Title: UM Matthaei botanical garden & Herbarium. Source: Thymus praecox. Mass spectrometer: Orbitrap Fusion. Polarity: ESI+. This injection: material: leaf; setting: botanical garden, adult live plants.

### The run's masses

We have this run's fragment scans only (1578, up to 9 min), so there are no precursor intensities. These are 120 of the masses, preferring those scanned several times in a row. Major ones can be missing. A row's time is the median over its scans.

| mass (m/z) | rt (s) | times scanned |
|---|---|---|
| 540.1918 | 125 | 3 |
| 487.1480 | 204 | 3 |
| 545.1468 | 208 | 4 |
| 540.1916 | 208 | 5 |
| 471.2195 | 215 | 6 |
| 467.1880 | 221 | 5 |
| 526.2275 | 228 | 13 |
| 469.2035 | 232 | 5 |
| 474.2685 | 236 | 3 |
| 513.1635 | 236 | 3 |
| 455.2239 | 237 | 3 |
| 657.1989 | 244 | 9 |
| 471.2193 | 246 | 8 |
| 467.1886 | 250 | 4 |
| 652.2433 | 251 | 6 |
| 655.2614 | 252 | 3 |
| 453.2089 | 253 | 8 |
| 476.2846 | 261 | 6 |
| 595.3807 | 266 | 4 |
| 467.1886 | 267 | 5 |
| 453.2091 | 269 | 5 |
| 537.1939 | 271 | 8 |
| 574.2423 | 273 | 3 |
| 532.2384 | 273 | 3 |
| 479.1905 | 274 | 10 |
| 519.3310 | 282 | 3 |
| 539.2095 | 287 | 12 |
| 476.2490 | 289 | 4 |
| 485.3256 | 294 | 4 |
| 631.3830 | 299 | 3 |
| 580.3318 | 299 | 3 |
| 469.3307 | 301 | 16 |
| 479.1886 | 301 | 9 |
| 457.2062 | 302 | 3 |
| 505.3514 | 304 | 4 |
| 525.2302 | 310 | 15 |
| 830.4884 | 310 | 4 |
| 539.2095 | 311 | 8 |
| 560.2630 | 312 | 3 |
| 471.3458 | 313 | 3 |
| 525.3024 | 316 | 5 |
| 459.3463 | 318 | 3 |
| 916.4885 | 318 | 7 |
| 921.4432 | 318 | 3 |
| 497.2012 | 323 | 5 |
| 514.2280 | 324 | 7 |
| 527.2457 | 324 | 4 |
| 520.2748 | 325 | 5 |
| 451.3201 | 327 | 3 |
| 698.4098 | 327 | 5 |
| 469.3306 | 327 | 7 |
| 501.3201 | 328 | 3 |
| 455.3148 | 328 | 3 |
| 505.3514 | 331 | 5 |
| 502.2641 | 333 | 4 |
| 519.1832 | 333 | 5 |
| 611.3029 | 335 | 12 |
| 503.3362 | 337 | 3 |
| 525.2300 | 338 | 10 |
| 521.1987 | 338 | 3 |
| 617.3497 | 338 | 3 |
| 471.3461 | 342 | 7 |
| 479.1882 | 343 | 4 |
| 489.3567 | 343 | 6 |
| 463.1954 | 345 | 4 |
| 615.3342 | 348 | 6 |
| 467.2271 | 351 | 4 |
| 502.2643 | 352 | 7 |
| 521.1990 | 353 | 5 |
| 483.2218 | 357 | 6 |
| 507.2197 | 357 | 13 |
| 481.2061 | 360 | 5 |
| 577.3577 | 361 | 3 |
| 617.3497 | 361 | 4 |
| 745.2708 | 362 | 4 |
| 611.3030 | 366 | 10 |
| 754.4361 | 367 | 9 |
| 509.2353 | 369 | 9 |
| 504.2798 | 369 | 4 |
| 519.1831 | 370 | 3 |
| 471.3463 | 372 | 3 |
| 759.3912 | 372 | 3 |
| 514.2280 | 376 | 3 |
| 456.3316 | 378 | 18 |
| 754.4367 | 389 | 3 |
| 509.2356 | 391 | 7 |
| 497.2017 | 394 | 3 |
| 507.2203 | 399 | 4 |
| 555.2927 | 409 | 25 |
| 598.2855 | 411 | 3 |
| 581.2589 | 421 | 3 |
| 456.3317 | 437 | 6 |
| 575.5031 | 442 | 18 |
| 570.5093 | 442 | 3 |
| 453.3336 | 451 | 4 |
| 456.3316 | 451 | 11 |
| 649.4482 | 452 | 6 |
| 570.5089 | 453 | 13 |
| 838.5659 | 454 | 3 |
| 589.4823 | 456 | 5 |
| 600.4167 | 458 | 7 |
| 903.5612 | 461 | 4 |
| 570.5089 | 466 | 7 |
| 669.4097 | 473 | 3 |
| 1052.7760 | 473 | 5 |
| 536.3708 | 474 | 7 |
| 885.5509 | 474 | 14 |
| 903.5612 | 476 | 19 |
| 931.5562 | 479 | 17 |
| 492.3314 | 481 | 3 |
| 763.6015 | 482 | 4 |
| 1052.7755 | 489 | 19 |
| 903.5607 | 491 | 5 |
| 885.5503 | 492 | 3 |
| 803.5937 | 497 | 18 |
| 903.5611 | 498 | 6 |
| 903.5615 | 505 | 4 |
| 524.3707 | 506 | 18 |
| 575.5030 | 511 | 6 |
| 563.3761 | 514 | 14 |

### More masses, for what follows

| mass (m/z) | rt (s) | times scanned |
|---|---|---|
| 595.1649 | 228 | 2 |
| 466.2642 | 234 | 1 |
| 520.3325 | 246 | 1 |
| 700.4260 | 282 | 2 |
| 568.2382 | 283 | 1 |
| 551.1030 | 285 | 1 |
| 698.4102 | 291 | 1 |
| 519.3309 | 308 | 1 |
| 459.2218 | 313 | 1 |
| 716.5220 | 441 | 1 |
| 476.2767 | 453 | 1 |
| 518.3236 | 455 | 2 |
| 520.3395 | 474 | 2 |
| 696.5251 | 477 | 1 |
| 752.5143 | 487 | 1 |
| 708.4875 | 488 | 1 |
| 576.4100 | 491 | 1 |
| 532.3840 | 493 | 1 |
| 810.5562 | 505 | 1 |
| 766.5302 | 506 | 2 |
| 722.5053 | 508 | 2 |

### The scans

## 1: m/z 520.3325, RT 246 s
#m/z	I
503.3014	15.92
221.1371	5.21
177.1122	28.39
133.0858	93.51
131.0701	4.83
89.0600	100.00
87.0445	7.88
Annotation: Level 2: undecaethylene glycol | C22H46O12 | [M+NH4]+ | OCCOCCOCCOCCOCCOCCOCCOCCOCCOCCOCCO.
Peak formulas, by exact mass:
- 177.1122 C8H17O4+ (*CCOCCOCCOCCO)
- 133.0858 C6H13O3+ (*CCOCCOCCO)
- 131.0701 C6H11O3+
- 89.0600 C4H9O2+ (*CCOCCO)
- 87.0445 C4H7O2+

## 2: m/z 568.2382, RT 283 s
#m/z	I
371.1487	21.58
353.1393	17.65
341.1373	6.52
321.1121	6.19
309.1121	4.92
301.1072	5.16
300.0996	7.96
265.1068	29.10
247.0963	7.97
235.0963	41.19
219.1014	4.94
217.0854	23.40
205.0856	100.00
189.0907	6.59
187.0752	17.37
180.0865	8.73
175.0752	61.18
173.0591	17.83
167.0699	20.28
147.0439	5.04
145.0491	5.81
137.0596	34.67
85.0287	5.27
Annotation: [M+NH4]+ of C27H34O12; a weak lead is Isoeucommin A, COc1cc(C2OCC3C(c4cc(OC)c(O)c(OC)c4)OCC23)ccc1OC1OC(CO)C(O)C(O)C1O or something close to it. Confidence 0.52. Class: Lignan glycosides.
Peak formulas, by exact mass:
- 371.1487 C21H23O6+
- 309.1121 C19H17O4+
- 301.1072 C17H17O5+
- 265.1068 C14H17O5+
- 247.0963 C14H15O4+
- 235.0963 C13H15O4+
- 219.1014 C13H15O3+
- 205.0856 C12H13O3+
- 189.0907 C12H13O2+
- 187.0752 C12H11O2+
- 180.0865 C6H14NO5+
- 175.0752 C11H11O2+
- 167.0699 C9H11O3+
- 147.0439 C9H7O2+
- 145.0491 C6H9O4+
- 137.0596 C8H9O2+
- 85.0287 C4H5O2+
Chance of each structure for C27H34O12 [M+NH4]+:
- Isoeucommin A, COc1cc(C2OCC3C(c4cc(OC)c(O)c(OC)c4)OCC23)ccc1OC1OC(CO)C(O)C(O)C1O: 0.26
- Eucommin A, COc1cc(C2OCC3C(c4cc(OC)c(OC5OC(CO)C(O)C(O)C5O)c(OC)c4)OCC23)ccc1O: 0.11
- not listed: 0.63

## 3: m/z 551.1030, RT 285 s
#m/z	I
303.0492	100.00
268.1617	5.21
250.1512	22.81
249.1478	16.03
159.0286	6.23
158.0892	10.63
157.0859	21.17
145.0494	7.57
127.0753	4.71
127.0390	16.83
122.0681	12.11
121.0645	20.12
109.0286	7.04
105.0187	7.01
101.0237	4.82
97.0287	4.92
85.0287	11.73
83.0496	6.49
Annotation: [M+H]+ of C24H22O15; a weak lead is Quercetin 3-O-malonylglucoside, O=C(O)CC(=O)OCC1OC(Oc2c(-c3ccc(O)c(O)c3)oc3cc(O)cc(O)c3c2=O)C(O)C(O)C1O or something close to it.

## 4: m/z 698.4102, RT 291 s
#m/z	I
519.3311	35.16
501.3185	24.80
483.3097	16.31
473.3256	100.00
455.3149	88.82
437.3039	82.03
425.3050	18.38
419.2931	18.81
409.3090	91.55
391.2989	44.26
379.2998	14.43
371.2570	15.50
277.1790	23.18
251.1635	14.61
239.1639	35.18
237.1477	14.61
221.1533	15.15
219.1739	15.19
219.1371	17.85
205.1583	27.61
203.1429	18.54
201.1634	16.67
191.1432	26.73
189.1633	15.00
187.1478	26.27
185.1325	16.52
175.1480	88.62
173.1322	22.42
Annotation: [M+NH4]+ of C36H56O12; a weak lead is CC1(C)CCC2(C(=O)OC3OC(CO)C(O)C(O)C3O)CCC3(C)C(=CCC4C5(C)CC(O)C(O)C(C)(OC=O)C5CCC43C)C2C1O or something close to it. Confidence 0.52.
Peak formulas, by exact mass:
- 519.3311 C30H47O7+
- 473.3256 C29H45O5+
- 455.3149 C29H43O4+
- 425.3050 C28H41O3+
- 379.2998 C27H39O+
- 239.1639 C14H23O3+
- 221.1533 C14H21O2+
- 219.1739 C15H23O+
- 205.1583 C14H21O+
- 203.1429 C14H19O+
- 201.1634 C15H21+
- 191.1432 C13H19O+
- 187.1478 C14H19+
- 185.1325 C14H17+
- 175.1480 C13H19+
- 173.1322 C13H17+

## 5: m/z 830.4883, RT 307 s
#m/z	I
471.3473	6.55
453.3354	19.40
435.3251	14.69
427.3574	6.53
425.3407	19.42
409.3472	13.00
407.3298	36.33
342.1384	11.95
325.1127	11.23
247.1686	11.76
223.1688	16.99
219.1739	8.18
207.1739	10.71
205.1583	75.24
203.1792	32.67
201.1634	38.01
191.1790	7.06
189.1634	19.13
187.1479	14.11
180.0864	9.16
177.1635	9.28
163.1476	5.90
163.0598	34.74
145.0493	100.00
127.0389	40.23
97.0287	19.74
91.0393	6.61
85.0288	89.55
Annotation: [M+NH4]+ of C42H68O15; a weak lead is CC1(C)CCC2(C(=O)OC3OC(CO)C(O)C(O)C3OC3OC(CO)C(O)C(O)C3O)CCC3(C)C(=CCC4C5(C)CC(O)C(O)C(C)(C)C5CCC43C)C2C1O or something close to it. Confidence 0.52.
Peak formulas, by exact mass:
- 471.3473 C30H47O4+
- 435.3251 C30H43O2+
- 427.3574 C29H47O2+
- 409.3472 C29H45O+
- 325.1127 C12H21O10+
- 223.1688 C14H23O2+
- 207.1739 C14H23O+
- 205.1583 C14H21O+
- 203.1792 C15H23+
- 201.1634 C15H21+
- 191.1790 C14H23+
- 189.1634 C14H21+
- 187.1479 C14H19+
- 180.0864 C6H14NO5+
- 177.1635 C13H21+
- 163.1476 C12H19+
- 163.0598 C6H11O5+
- 145.0493 C6H9O4+
- 127.0389 C6H7O3+
- 97.0287 C5H5O2+
- 91.0393 C3H7O3+
- 85.0288 C4H5O2+
Chance of each structure for C42H68O15 [M+NH4]+:
- CC1(C)CCC2(C(=O)OC3OC(CO)C(O)C(O)C3OC3OC(CO)C(O)C(O)C3O)CCC3(C)C(=CCC4C5(C)CC(O)C(O)C(C)(C)C5CCC43C)C2C1O: 0.33
- CC1(C)CCC2(C(=O)OC3OC(COC4OC(CO)C(O)C(O)C4O)C(O)C(O)C3O)CCC3(C)C(=CCC4C5(C)CC(O)C(O)C(C)(C)C5CCC43C)C2C1O: 0.03
- not listed: 0.64

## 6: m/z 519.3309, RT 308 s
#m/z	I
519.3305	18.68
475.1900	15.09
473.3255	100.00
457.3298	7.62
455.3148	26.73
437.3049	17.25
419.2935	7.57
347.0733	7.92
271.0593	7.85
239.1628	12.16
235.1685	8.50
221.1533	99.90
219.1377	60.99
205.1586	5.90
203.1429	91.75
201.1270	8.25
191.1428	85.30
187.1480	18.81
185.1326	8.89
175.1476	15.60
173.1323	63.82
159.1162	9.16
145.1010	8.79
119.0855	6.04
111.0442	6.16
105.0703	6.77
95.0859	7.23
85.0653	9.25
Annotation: [M+H]+ of C30H46O7; a weak lead is CC1(C)CCC2(C(=O)O)CCC3(C)C(=CCC4C5(C)CC(O)C(O)C(C)(C(=O)O)C5CCC43C)C2C1O or something close to it. Confidence 0.55.
Peak formulas, by exact mass:
- 519.3305 C30H47O7+ precursor
- 473.3255 C29H45O5+ loss of CH2O2
- 437.3049 C29H41O3+
- 221.1533 C14H21O2+
- 219.1377 C14H19O2+
- 205.1586 C14H21O+
- 203.1429 C14H19O+
- 201.1270 C14H17O+
- 191.1428 C13H19O+
- 187.1480 C14H19+
- 185.1326 C14H17+
- 173.1323 C13H17+
- 145.1010 C11H13+
- 119.0855 C9H11+
- 111.0442 C6H7O2+
- 105.0703 C8H9+
- 95.0859 C7H11+
- 85.0653 C5H9O+

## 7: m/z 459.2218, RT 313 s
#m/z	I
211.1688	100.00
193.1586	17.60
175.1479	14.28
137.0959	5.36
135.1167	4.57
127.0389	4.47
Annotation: [M+H]+ of C22H34O10; a weak lead is CC1=CC(=O)CC(C)(C)C1CCC(C)OC1OC(COC(=O)CC(=O)O)C(O)C(O)C1O or something close to it. Confidence 0.67.
Peak formulas, by exact mass:
- 211.1688 C13H23O2+
- 193.1586 C13H21O+
- 175.1479 C13H19+
- 137.0959 C9H13O+
- 135.1167 C10H15+
- 127.0389 C6H7O3+

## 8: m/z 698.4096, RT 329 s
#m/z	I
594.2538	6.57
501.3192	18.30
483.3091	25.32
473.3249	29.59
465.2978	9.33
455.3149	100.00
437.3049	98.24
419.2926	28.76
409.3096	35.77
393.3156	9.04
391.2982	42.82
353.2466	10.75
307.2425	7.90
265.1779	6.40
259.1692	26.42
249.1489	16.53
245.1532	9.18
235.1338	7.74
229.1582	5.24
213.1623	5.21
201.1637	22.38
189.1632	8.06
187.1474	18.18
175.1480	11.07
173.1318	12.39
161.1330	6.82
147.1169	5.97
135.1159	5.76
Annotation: C36H56O12, seen as [M+NH4]+. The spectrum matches Suavissimoside R1, CC1CCC2(C(=O)OC3OC(CO)C(O)C(O)C3O)CCC3(C)C(=CCC4C5(C)CC(O)C(O)C(C)(C(=O)O)C5CCC43C)C2C1(C)O (MSI level 2). Regioisomers cannot be ruled out by MS2.
Peak formulas, by exact mass:
- 455.3149 C29H43O4+
- 409.3096 C28H41O2+
- 393.3156 C28H41O+
- 259.1692 C17H23O2+
- 249.1489 C15H21O3+
- 201.1637 C15H21+
- 175.1480 C13H19+

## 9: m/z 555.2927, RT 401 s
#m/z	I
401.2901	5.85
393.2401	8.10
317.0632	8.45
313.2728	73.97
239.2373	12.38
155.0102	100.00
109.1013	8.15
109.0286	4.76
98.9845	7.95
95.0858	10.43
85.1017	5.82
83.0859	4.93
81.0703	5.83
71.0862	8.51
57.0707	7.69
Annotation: A weak lead: LPI 16:0, C25H49O12P, [M+H-H2O]+. Confidence 0.68.
Peak formulas, by exact mass:
- 401.2901 C22H41O6+
- 393.2401 C19H38O6P+
- 317.0632 C9H18O10P+
- 239.2373 C16H31O+
- 155.0102 C3H8O5P+
- 109.1013 C8H13+
- 109.0286 C6H5O2+
- 98.9845 H4O4P+
- 95.0858 C7H11+
- 85.1017 C6H13+
- 83.0859 C6H11+
- 81.0703 C6H9+
- 71.0862 C5H11+
- 57.0707 C4H9+

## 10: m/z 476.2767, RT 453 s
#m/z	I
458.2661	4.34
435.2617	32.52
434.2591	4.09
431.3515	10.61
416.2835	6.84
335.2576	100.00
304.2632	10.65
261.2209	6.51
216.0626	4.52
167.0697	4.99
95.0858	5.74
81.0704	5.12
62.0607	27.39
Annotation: Fragments are those of a lysophosphatidylethanolamine. Mass fits LPE 18:3, C23H42NO7P, as [M+H]+.
Peak formulas, by exact mass:
- 458.2661 C23H41NO6P+ loss of H2O
- 335.2576 C21H35O3+
- 304.2632 C20H34NO+
- 167.0697 C9H11O3+
- 95.0858 C7H11+
- 81.0704 C6H9+
- 62.0607 C2H8NO+

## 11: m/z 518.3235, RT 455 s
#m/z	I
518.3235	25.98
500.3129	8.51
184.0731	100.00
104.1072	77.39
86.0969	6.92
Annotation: [M+H]+ of LPC 18:3, C26H48NO7P (rule-based lipid annotation).
Peak formulas, by exact mass:
- 518.3235 C26H49NO7P+ precursor
- 500.3129 C26H47NO6P+ loss of H2O
- 184.0731 C5H15NO4P+
- 104.1072 C5H14NO+
- 86.0969 C5H12N+

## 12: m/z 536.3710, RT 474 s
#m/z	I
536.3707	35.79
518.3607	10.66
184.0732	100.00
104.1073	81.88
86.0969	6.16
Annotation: LPC 19:1, C27H54NO7P, [M+H]+; lysophosphatidylcholine by its class-specific fragments.
Peak formulas, by exact mass:
- 536.3707 C27H55NO7P+ precursor
- 518.3607 C27H53NO6P+ loss of H2O
- 184.0732 C5H15NO4P+
- 104.1073 C5H14NO+
- 86.0969 C5H12N+

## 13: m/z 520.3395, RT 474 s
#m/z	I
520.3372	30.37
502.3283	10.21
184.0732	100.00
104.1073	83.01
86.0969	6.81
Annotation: Fragments are those of a lysophosphatidylcholine. Mass fits LPC 18:2, C26H50NO7P, as [M+H]+.
Peak formulas, by exact mass:
- 520.3372 C26H51NO7P+ precursor
- 184.0732 C5H15NO4P+
- 104.1073 C5H14NO+
- 86.0969 C5H12N+

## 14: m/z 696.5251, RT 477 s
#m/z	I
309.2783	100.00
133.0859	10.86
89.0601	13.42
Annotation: [M+NH4]+ of C36H70O11; a weak lead is CCCCCCCCC=CCCCCCCCC(=O)OCCOCCOCCOCCOCCOCCOCCOCCOCCO or something close to it. Confidence 0.64.
Peak formulas, by exact mass:
- 309.2783 C20H37O2+
- 133.0859 C6H13O3+
- 89.0601 C4H9O2+

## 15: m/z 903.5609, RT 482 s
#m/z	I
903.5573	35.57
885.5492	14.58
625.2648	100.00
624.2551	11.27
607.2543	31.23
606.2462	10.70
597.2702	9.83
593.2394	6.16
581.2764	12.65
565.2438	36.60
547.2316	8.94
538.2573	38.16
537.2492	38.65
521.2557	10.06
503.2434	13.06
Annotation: [M+H]+ of C55H74N4O7; a weak lead is C=Cc1c(C)c2cc3nc(c4c5nc(cc6[nH]c(cc1[nH]2)c(C)c6CC)C(C)=C5C(=O)OC4(O)C(=O)OC)C(CCC(=O)OCC=C(C)CCCC(C)CCCC(C)CCCC(C)C)C3C or something close to it. Confidence 0.63.
Peak formulas, by exact mass:
- 903.5573 C55H75N4O7+ precursor
- 625.2648 C35H37N4O7+
- 607.2543 C35H35N4O6+
- 597.2702 C34H37N4O6+
- 593.2394 C34H33N4O6+
- 581.2764 C34H37N4O5+
- 565.2438 C33H33N4O5+
- 538.2573 C29H36N3O7+
- 537.2492 C32H33N4O4+

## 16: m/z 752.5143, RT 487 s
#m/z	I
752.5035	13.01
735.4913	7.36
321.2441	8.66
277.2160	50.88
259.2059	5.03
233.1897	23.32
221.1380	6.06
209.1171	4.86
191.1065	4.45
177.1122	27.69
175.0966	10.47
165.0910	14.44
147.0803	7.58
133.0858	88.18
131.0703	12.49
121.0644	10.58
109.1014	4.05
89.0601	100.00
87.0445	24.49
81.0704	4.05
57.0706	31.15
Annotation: [M+NH4]+ of C38H70O13, probably CC(C)(C)CC(C)(C)c1ccc(OCCOCCOCCOCCOCCOCCOCCOCCOCCOCCOCCOCCO)cc1. Confidence 0.73.
Peak formulas, by exact mass:
- 735.4913 C38H71O13+ loss of NH3
- 321.2441 C20H33O3+ (*CCOCCOCCOc1ccc(C(C)(C)CC(C)(C)C)cc1)
- 277.2160 C18H29O2+ (*CCOCCOc1ccc(C(C)(C)CC(C)(C)C)cc1)
- 259.2059 C18H27O+
- 233.1897 C16H25O+ (*CCOc1ccc(C(C)(C)CC(C)(C)C)cc1)
- 221.1380 C10H21O5+ (*CCOCCOCCOCCOCCO)
- 209.1171 C12H17O3+
- 191.1065 C12H15O2+
- 177.1122 C8H17O4+ (*CCOCCOCCOCCO)
- 175.0966 C8H15O4+
- 165.0910 C10H13O2+
- 147.0803 C10H11O+
- 133.0858 C6H13O3+ (*CCOCCOCCO)
- 131.0703 C6H11O3+
- 121.0644 C8H9O+
- 109.1014 C8H13+
- 89.0601 C4H9O2+ (*CCOCCO)
- 87.0445 C4H7O2+
- 81.0704 C6H9+
- 57.0706 C4H9+ (*C(C)(C)C)
Chance of each structure for C38H70O13 [M+NH4]+:
- CC(C)(C)CC(C)(C)c1ccc(OCCOCCOCCOCCOCCOCCOCCOCCOCCOCCOCCOCCO)cc1: 0.73
- CCCCCCCCc1ccc(OCCOCCOCCOCCOCCOCCOCCOCCOCCOCCOCCOCCO)cc1: 0.04
- not listed: 0.23

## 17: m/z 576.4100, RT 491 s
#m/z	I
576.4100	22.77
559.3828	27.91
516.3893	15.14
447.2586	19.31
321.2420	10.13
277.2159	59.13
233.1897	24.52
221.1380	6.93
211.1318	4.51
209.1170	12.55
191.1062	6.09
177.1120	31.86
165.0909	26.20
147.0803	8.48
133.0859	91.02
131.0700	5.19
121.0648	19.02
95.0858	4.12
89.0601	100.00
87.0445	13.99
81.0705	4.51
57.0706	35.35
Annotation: Tentatively Anapoe-X-114, CC(C)(C)CC(C)(C)c1ccc(OCCOCCOCCOCCOCCOCCOCCOCCO)cc1 (C30H54O9, [M+NH4]+). Confidence 0.54.
Peak formulas, by exact mass:
- 576.4100 C30H58NO9+ precursor
- 516.3893 C28H54NO7+ loss of C2H4O2
- 447.2586 C22H39O9+
- 277.2159 C18H29O2+
- 233.1897 C16H25O+
- 221.1380 C10H21O5+
- 209.1170 C12H17O3+
- 191.1062 C12H15O2+
- 177.1120 C8H17O4+
- 165.0909 C10H13O2+
- 147.0803 C10H11O+
- 133.0859 C6H13O3+
- 131.0700 C6H11O3+
- 121.0648 C8H9O+
- 95.0858 C7H11+
- 89.0601 C4H9O2+
- 87.0445 C4H7O2+
- 81.0705 C6H9+
- 57.0706 C4H9+
Chance of each structure for C30H54O9 [M+NH4]+:
- Anapoe-X-114, CC(C)(C)CC(C)(C)c1ccc(OCCOCCOCCOCCOCCOCCOCCOCCO)cc1: 0.54
- CCCCCCCCc1ccc(OCCOCCOCCOCCOCCOCCOCCOCCO)cc1: 0.11
- not listed: 0.35

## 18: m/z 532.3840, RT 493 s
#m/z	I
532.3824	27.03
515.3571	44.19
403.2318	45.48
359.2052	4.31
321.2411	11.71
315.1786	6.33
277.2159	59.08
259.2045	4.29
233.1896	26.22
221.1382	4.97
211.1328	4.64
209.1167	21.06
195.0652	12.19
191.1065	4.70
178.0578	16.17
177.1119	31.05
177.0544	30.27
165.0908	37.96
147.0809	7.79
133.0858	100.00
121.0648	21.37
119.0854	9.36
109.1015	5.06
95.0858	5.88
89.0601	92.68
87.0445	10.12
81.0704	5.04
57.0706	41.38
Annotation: [M+NH4]+ of C28H50O8, probably CC(C)(C)CC(C)(C)c1ccc(OCCOCCOCCOCCOCCOCCOCCO)cc1. Confidence 0.78. Class: Benzene and substituted derivatives.
Peak formulas, by exact mass:
- 532.3824 C28H54NO8+ precursor
- 515.3571 C28H51O8+ loss of NH3
- 277.2159 C18H29O2+ (*CCOCCOc1ccc(C(C)(C)CC(C)(C)C)cc1)
- 233.1896 C16H25O+ (*CCOc1ccc(C(C)(C)CC(C)(C)C)cc1)
- 211.1328 C12H19O3+
- 195.0652 C10H11O4+
- 191.1065 C12H15O2+
- 177.0544 C10H9O3+
- 165.0908 C10H13O2+
- 147.0809 C10H11O+
- 121.0648 C8H9O+
- 119.0854 C9H11+
- 109.1015 C8H13+
- 95.0858 C7H11+
- 87.0445 C4H7O2+
- 81.0704 C6H9+
- 57.0706 C4H9+ (*C(C)(C)C)
Chance of each structure for C28H50O8 [M+NH4]+:
- CC(C)(C)CC(C)(C)c1ccc(OCCOCCOCCOCCOCCOCCOCCO)cc1: 0.78
- not listed: 0.22

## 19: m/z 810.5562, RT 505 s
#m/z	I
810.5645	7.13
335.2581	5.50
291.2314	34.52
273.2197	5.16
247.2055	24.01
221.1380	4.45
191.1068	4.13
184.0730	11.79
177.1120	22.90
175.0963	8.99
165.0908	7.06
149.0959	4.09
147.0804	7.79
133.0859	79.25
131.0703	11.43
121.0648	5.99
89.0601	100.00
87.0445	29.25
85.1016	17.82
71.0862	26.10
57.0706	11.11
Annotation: [M+NH4]+ of C41H76O14; a weak lead is CCCCCCCCCc1ccc(OCCOCCOCCOCCOCCOCCOCCOCCOCCOCCOCCOCCOCCO)cc1 or something close to it. Confidence 0.52.
Peak formulas, by exact mass:
- 810.5645 C41H80NO14+ precursor
- 335.2581 C21H35O3+
- 291.2314 C19H31O2+
- 247.2055 C17H27O+
- 221.1380 C10H21O5+
- 191.1068 C12H15O2+
- 177.1120 C8H17O4+
- 175.0963 C8H15O4+
- 165.0908 C10H13O2+
- 149.0959 C10H13O+
- 147.0804 C10H11O+
- 133.0859 C6H13O3+
- 131.0703 C6H11O3+
- 121.0648 C8H9O+
- 89.0601 C4H9O2+
- 87.0445 C4H7O2+
- 85.1016 C6H13+
- 71.0862 C5H11+
- 57.0706 C4H9+
Chance of each structure for C41H76O14 [M+NH4]+:
- CCCCCCCCCc1ccc(OCCOCCOCCOCCOCCOCCOCCOCCOCCOCCOCCOCCOCCO)cc1: 0.23
- CCCCCCC(C)(C)c1ccc(OCCOCCOCCOCCOCCOCCOCCOCCOCCOCCOCCOCCOCCO)cc1: 0.05
- CCC(C)CCC(CC)c1ccc(OCCOCCOCCOCCOCCOCCOCCOCCOCCOCCOCCOCCOCCO)cc1: 0.05
- CCCCCC(C)(CC)c1ccc(OCCOCCOCCOCCOCCOCCOCCOCCOCCOCCOCCOCCOCCO)cc1: 0.03
- not listed: 0.64

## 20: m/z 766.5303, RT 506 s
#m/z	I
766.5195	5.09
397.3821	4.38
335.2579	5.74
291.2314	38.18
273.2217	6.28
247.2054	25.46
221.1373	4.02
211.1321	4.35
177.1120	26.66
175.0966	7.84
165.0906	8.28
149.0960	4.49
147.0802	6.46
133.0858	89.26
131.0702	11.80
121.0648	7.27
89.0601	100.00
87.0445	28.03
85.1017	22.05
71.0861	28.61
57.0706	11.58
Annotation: [M+NH4]+ of C39H72O13; a weak lead is CCCCCCCCCc1ccc(OCCOCCOCCOCCOCCOCCOCCOCCOCCOCCOCCOCCO)cc1 or something close to it. Confidence 0.52.
Peak formulas, by exact mass:
- 335.2579 C21H35O3+
- 273.2217 C19H29O+
- 247.2054 C17H27O+
- 177.1120 C8H17O4+
- 175.0966 C8H15O4+
- 165.0906 C10H13O2+
- 149.0960 C10H13O+
- 147.0802 C10H11O+
- 133.0858 C6H13O3+
- 131.0702 C6H11O3+
- 121.0648 C8H9O+
- 89.0601 C4H9O2+
- 87.0445 C4H7O2+
- 85.1017 C6H13+
- 71.0861 C5H11+
- 57.0706 C4H9+
Chance of each structure for C39H72O13 [M+NH4]+:
- CCCCCCCCCc1ccc(OCCOCCOCCOCCOCCOCCOCCOCCOCCOCCOCCOCCO)cc1: 0.33
- CCCCCCC(C)(C)c1ccc(OCCOCCOCCOCCOCCOCCOCCOCCOCCOCCOCCOCCO)cc1: 0.04
- not listed: 0.63

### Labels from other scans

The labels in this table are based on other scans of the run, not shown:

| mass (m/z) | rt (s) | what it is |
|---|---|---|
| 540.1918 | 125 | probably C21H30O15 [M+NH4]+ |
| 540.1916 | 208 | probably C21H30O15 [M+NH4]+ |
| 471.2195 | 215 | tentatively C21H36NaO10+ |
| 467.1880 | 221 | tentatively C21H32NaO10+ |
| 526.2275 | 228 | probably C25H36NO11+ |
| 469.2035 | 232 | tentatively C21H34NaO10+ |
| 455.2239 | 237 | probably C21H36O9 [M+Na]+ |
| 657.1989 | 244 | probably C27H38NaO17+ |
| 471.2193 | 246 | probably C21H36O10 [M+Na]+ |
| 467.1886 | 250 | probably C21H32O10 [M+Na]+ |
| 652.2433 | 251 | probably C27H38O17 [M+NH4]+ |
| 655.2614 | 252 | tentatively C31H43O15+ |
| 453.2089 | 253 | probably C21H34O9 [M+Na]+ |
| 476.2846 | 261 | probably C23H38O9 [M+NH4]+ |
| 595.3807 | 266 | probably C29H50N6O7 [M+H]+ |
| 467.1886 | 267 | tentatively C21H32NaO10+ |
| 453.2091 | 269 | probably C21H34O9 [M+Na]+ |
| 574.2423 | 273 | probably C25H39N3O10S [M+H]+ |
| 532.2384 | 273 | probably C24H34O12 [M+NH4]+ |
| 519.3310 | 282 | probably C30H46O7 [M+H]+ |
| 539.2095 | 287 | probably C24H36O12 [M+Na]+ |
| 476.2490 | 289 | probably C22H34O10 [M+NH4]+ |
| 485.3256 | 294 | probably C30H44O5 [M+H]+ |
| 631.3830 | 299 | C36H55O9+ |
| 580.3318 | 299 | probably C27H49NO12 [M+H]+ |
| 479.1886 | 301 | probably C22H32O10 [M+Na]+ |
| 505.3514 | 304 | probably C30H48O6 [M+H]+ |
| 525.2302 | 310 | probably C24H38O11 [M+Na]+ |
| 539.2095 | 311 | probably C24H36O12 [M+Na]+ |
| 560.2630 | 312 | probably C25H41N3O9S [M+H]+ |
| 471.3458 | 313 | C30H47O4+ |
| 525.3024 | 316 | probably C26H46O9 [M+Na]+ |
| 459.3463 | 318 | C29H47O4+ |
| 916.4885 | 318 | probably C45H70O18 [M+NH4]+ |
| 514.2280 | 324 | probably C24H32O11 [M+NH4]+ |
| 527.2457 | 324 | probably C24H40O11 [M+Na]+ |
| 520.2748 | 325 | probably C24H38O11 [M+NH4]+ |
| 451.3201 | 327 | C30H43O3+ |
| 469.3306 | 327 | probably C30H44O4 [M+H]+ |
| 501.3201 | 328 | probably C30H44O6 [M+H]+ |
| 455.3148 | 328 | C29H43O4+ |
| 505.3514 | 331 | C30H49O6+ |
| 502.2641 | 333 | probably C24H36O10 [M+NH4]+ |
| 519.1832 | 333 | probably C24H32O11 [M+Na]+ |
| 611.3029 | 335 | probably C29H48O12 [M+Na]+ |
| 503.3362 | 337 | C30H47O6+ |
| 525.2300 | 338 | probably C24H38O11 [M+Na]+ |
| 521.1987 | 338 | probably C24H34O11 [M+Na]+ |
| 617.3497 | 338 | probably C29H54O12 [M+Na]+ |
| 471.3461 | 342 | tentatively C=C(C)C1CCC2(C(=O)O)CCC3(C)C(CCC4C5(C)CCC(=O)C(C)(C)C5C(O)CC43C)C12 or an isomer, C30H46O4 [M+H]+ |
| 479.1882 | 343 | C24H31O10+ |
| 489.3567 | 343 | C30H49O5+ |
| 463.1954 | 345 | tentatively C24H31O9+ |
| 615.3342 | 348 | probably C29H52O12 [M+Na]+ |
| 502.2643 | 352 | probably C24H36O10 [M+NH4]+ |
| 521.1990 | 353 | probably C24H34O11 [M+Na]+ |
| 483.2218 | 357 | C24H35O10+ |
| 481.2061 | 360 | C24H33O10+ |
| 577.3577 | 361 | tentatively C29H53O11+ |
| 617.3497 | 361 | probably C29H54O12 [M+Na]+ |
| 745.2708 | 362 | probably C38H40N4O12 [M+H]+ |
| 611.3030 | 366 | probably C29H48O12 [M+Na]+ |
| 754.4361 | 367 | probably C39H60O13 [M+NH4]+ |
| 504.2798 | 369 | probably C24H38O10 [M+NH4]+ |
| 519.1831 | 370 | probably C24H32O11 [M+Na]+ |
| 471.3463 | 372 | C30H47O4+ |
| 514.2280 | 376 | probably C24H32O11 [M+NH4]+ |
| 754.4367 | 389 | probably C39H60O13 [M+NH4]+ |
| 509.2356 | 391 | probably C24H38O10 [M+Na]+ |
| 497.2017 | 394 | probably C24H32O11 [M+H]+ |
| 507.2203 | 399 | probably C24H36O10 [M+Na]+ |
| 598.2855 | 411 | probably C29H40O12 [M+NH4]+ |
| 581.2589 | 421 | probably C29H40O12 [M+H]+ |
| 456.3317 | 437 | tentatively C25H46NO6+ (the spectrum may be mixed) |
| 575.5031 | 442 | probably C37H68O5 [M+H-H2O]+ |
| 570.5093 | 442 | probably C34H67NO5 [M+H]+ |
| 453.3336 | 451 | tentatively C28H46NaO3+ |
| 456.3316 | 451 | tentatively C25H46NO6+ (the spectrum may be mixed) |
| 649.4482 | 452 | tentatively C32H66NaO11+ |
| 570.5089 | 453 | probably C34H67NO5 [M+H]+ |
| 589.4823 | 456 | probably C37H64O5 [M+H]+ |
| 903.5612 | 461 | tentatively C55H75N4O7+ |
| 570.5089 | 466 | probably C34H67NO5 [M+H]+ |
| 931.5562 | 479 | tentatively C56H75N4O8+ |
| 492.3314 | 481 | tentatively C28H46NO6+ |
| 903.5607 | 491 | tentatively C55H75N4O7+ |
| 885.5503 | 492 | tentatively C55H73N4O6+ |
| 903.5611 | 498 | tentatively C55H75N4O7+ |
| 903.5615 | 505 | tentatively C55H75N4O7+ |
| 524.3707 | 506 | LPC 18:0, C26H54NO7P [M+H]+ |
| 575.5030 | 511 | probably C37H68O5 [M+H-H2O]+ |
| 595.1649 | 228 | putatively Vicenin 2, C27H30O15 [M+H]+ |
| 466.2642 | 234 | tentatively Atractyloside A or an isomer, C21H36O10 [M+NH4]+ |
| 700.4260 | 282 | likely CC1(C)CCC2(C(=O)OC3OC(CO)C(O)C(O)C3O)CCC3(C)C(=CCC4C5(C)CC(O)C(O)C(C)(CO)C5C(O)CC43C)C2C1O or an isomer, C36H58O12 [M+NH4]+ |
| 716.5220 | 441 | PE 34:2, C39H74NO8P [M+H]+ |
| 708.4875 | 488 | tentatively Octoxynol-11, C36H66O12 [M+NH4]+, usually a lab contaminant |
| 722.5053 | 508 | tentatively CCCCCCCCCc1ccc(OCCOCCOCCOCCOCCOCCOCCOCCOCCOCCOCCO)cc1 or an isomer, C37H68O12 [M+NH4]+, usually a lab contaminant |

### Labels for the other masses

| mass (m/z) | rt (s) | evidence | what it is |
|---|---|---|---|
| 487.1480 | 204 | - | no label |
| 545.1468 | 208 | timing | probably [M+Na]+ of the molecule that gives 540.1916 (C21H30O15) |
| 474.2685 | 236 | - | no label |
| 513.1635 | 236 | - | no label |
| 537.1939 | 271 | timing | probably [M+Na]+ of the molecule that gives 532.2384 (C24H34O12) |
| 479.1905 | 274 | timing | probably [M+H-2H2O]+ of the molecule that gives 532.2384 (C24H34O12) |
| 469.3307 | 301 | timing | probably [M+H-2H2O]+ of the molecule that gives 505.3514 (C30H48O6) |
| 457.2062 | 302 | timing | probably [M+H]+ of the molecule that gives 479.1886 (C22H32O10) |
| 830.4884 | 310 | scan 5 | tentatively CC1(C)CCC2(C(=O)OC3OC(CO)C(O)C(O)C3OC3OC(CO)C(O)C(O)C3O)CCC3(C)C(=CCC4C5(C)CC(O)C(O)C(C)(C)C5CCC43C)C2C1O or an isomer, C42H68O15 [M+NH4]+ |
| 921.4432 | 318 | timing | probably [M+Na]+ of the molecule that gives 916.4885 (C45H70O18) |
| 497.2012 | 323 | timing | probably [M+H]+ of the molecule that gives 514.2280 (C24H32O11) |
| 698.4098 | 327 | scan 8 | putatively Suavissimoside R1 or an isomer, C36H56O12 [M+NH4]+ |
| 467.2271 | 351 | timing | probably [M+H-H2O]+ of the molecule that gives 502.2643 (C24H36O10) |
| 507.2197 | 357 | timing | probably [M+Na]+ of the molecule that gives 502.2643 (C24H36O10) |
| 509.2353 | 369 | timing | probably [M+Na]+ of the molecule that gives 504.2798 (C24H38O10) |
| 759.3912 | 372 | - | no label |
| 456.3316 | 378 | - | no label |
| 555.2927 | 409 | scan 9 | tentatively LPI 16:0, C25H49O12P [M+H-H2O]+ |
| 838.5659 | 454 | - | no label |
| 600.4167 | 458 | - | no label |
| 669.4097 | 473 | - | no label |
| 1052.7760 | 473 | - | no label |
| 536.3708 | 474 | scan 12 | LPC 19:1, C27H54NO7P [M+H]+ |
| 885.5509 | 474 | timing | probably [M+H-H2O]+ of the molecule that gives 903.5612 (C55H74N4O7) |
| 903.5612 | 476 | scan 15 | tentatively C=Cc1c(C)c2cc3nc(c4c5nc(cc6[nH]c(cc1[nH]2)c(C)c6CC)C(C)=C5C(=O)OC4(O)C(=O)OC)C(CCC(=O)OCC=C(C)CCCC(C)CCCC(C)CCCC(C)C)C3C or an isomer, C55H74N4O7 [M+H]+ |
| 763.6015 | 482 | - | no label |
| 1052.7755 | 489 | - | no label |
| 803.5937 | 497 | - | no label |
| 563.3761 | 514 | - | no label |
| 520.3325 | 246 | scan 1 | putatively undecaethylene glycol, C22H46O12 [M+NH4]+, usually a lab contaminant |
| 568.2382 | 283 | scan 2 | tentatively Isoeucommin A or an isomer, C27H34O12 [M+NH4]+ |
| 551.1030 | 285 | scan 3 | tentatively Quercetin 3-O-malonylglucoside or an isomer, C24H22O15 [M+H]+ |
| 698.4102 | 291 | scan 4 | tentatively CC1(C)CCC2(C(=O)OC3OC(CO)C(O)C(O)C3O)CCC3(C)C(=CCC4C5(C)CC(O)C(O)C(C)(OC=O)C5CCC43C)C2C1O or an isomer, C36H56O12 [M+NH4]+ |
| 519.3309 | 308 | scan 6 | tentatively CC1(C)CCC2(C(=O)O)CCC3(C)C(=CCC4C5(C)CC(O)C(O)C(C)(C(=O)O)C5CCC43C)C2C1O or an isomer, C30H46O7 [M+H]+ |
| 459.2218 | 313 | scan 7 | tentatively CC1=CC(=O)CC(C)(C)C1CCC(C)OC1OC(COC(=O)CC(=O)O)C(O)C(O)C1O or an isomer, C22H34O10 [M+H]+ |
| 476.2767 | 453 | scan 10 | LPE 18:3, C23H42NO7P [M+H]+ |
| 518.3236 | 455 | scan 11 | LPC 18:3, C26H48NO7P [M+H]+ |
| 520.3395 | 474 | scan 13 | LPC 18:2, C26H50NO7P [M+H]+ |
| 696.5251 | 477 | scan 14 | tentatively CCCCCCCCC=CCCCCCCCC(=O)OCCOCCOCCOCCOCCOCCOCCOCCOCCO or an isomer, C36H70O11 [M+NH4]+, usually a lab contaminant |
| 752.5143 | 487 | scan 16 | likely CC(C)(C)CC(C)(C)c1ccc(OCCOCCOCCOCCOCCOCCOCCOCCOCCOCCOCCOCCO)cc1, C38H70O13 [M+NH4]+, usually a lab contaminant |
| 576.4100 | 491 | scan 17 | tentatively Anapoe-X-114, C30H54O9 [M+NH4]+, usually a lab contaminant |
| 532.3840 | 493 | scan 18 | likely CC(C)(C)CC(C)(C)c1ccc(OCCOCCOCCOCCOCCOCCOCCO)cc1, C28H50O8 [M+NH4]+, usually a lab contaminant |
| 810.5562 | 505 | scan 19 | tentatively CCCCCCCCCc1ccc(OCCOCCOCCOCCOCCOCCOCCOCCOCCOCCOCCOCCOCCO)cc1 or an isomer, C41H76O14 [M+NH4]+, usually a lab contaminant |
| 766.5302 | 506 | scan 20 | tentatively CCCCCCCCCc1ccc(OCCOCCOCCOCCOCCOCCOCCOCCOCCOCCOCCOCCO)cc1 or an isomer, C39H72O13 [M+NH4]+, usually a lab contaminant |

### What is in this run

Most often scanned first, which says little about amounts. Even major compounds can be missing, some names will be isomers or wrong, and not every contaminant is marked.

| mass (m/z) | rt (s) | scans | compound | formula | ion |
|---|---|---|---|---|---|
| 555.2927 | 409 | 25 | tentatively LPI 16:0 | C25H49O12P | [M+H-H2O]+ |
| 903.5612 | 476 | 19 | tentatively C=Cc1c(C)c2cc3nc(c4c5nc(cc6[nH]c(cc1[nH]2)c(C)c6CC)C(C)=C5C(=O)OC4(O)C(=O)OC)C(CCC(=O)OCC=C(C)CCCC(C)CCCC(C)CCCC(C)C)C3C or an isomer | C55H74N4O7 | [M+H]+ |
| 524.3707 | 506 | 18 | LPC 18:0 | C26H54NO7P | [M+H]+ |
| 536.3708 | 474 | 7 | LPC 19:1 | C27H54NO7P | [M+H]+ |
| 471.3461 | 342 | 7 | tentatively C=C(C)C1CCC2(C(=O)O)CCC3(C)C(CCC4C5(C)CCC(=O)C(C)(C)C5C(O)CC43C)C12 or an isomer | C30H46O4 | [M+H]+ |
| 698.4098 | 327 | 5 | putatively Suavissimoside R1 or an isomer | C36H56O12 | [M+NH4]+ |
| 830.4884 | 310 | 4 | tentatively CC1(C)CCC2(C(=O)OC3OC(CO)C(O)C(O)C3OC3OC(CO)C(O)C(O)C3O)CCC3(C)C(=CCC4C5(C)CC(O)C(O)C(C)(C)C5CCC43C)C2C1O or an isomer | C42H68O15 | [M+NH4]+ |
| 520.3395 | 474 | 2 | LPC 18:2 | C26H50NO7P | [M+H]+ |
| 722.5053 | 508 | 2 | tentatively CCCCCCCCCc1ccc(OCCOCCOCCOCCOCCOCCOCCOCCOCCOCCOCCO)cc1 or an isomer, usually a lab contaminant | C37H68O12 | [M+NH4]+ |
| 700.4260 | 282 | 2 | likely CC1(C)CCC2(C(=O)OC3OC(CO)C(O)C(O)C3O)CCC3(C)C(=CCC4C5(C)CC(O)C(O)C(C)(CO)C5C(O)CC43C)C2C1O or an isomer | C36H58O12 | [M+NH4]+ |
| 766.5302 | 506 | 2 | tentatively CCCCCCCCCc1ccc(OCCOCCOCCOCCOCCOCCOCCOCCOCCOCCOCCOCCO)cc1 or an isomer, usually a lab contaminant | C39H72O13 | [M+NH4]+ |
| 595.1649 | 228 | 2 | putatively Vicenin 2 | C27H30O15 | [M+H]+ |
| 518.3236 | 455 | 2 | LPC 18:3 | C26H48NO7P | [M+H]+ |
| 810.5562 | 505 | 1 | tentatively CCCCCCCCCc1ccc(OCCOCCOCCOCCOCCOCCOCCOCCOCCOCCOCCOCCOCCO)cc1 or an isomer, usually a lab contaminant | C41H76O14 | [M+NH4]+ |
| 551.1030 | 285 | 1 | tentatively Quercetin 3-O-malonylglucoside or an isomer | C24H22O15 | [M+H]+ |
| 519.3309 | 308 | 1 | tentatively CC1(C)CCC2(C(=O)O)CCC3(C)C(=CCC4C5(C)CC(O)C(O)C(C)(C(=O)O)C5CCC43C)C2C1O or an isomer | C30H46O7 | [M+H]+ |
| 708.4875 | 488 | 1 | tentatively Octoxynol-11, usually a lab contaminant | C36H66O12 | [M+NH4]+ |
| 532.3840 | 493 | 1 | likely CC(C)(C)CC(C)(C)c1ccc(OCCOCCOCCOCCOCCOCCOCCO)cc1, usually a lab contaminant | C28H50O8 | [M+NH4]+ |
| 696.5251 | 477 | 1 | tentatively CCCCCCCCC=CCCCCCCCC(=O)OCCOCCOCCOCCOCCOCCOCCOCCOCCO or an isomer, usually a lab contaminant | C36H70O11 | [M+NH4]+ |
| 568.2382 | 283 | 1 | tentatively Isoeucommin A or an isomer | C27H34O12 | [M+NH4]+ |
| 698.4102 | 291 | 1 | tentatively CC1(C)CCC2(C(=O)OC3OC(CO)C(O)C(O)C3O)CCC3(C)C(=CCC4C5(C)CC(O)C(O)C(C)(OC=O)C5CCC43C)C2C1O or an isomer | C36H56O12 | [M+NH4]+ |
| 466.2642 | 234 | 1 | tentatively Atractyloside A or an isomer | C21H36O10 | [M+NH4]+ |
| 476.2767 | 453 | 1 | LPE 18:3 | C23H42NO7P | [M+H]+ |
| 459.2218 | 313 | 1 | tentatively CC1=CC(=O)CC(C)(C)C1CCC(C)OC1OC(COC(=O)CC(=O)O)C(O)C(O)C1O or an isomer | C22H34O10 | [M+H]+ |
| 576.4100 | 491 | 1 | tentatively Anapoe-X-114, usually a lab contaminant | C30H54O9 | [M+NH4]+ |
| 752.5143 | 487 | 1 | likely CC(C)(C)CC(C)(C)c1ccc(OCCOCCOCCOCCOCCOCCOCCOCCOCCOCCOCCOCCO)cc1, usually a lab contaminant | C38H70O13 | [M+NH4]+ |
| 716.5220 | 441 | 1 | PE 34:2 | C39H74NO8P | [M+H]+ |
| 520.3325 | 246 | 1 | putatively undecaethylene glycol, usually a lab contaminant | C22H46O12 | [M+NH4]+ |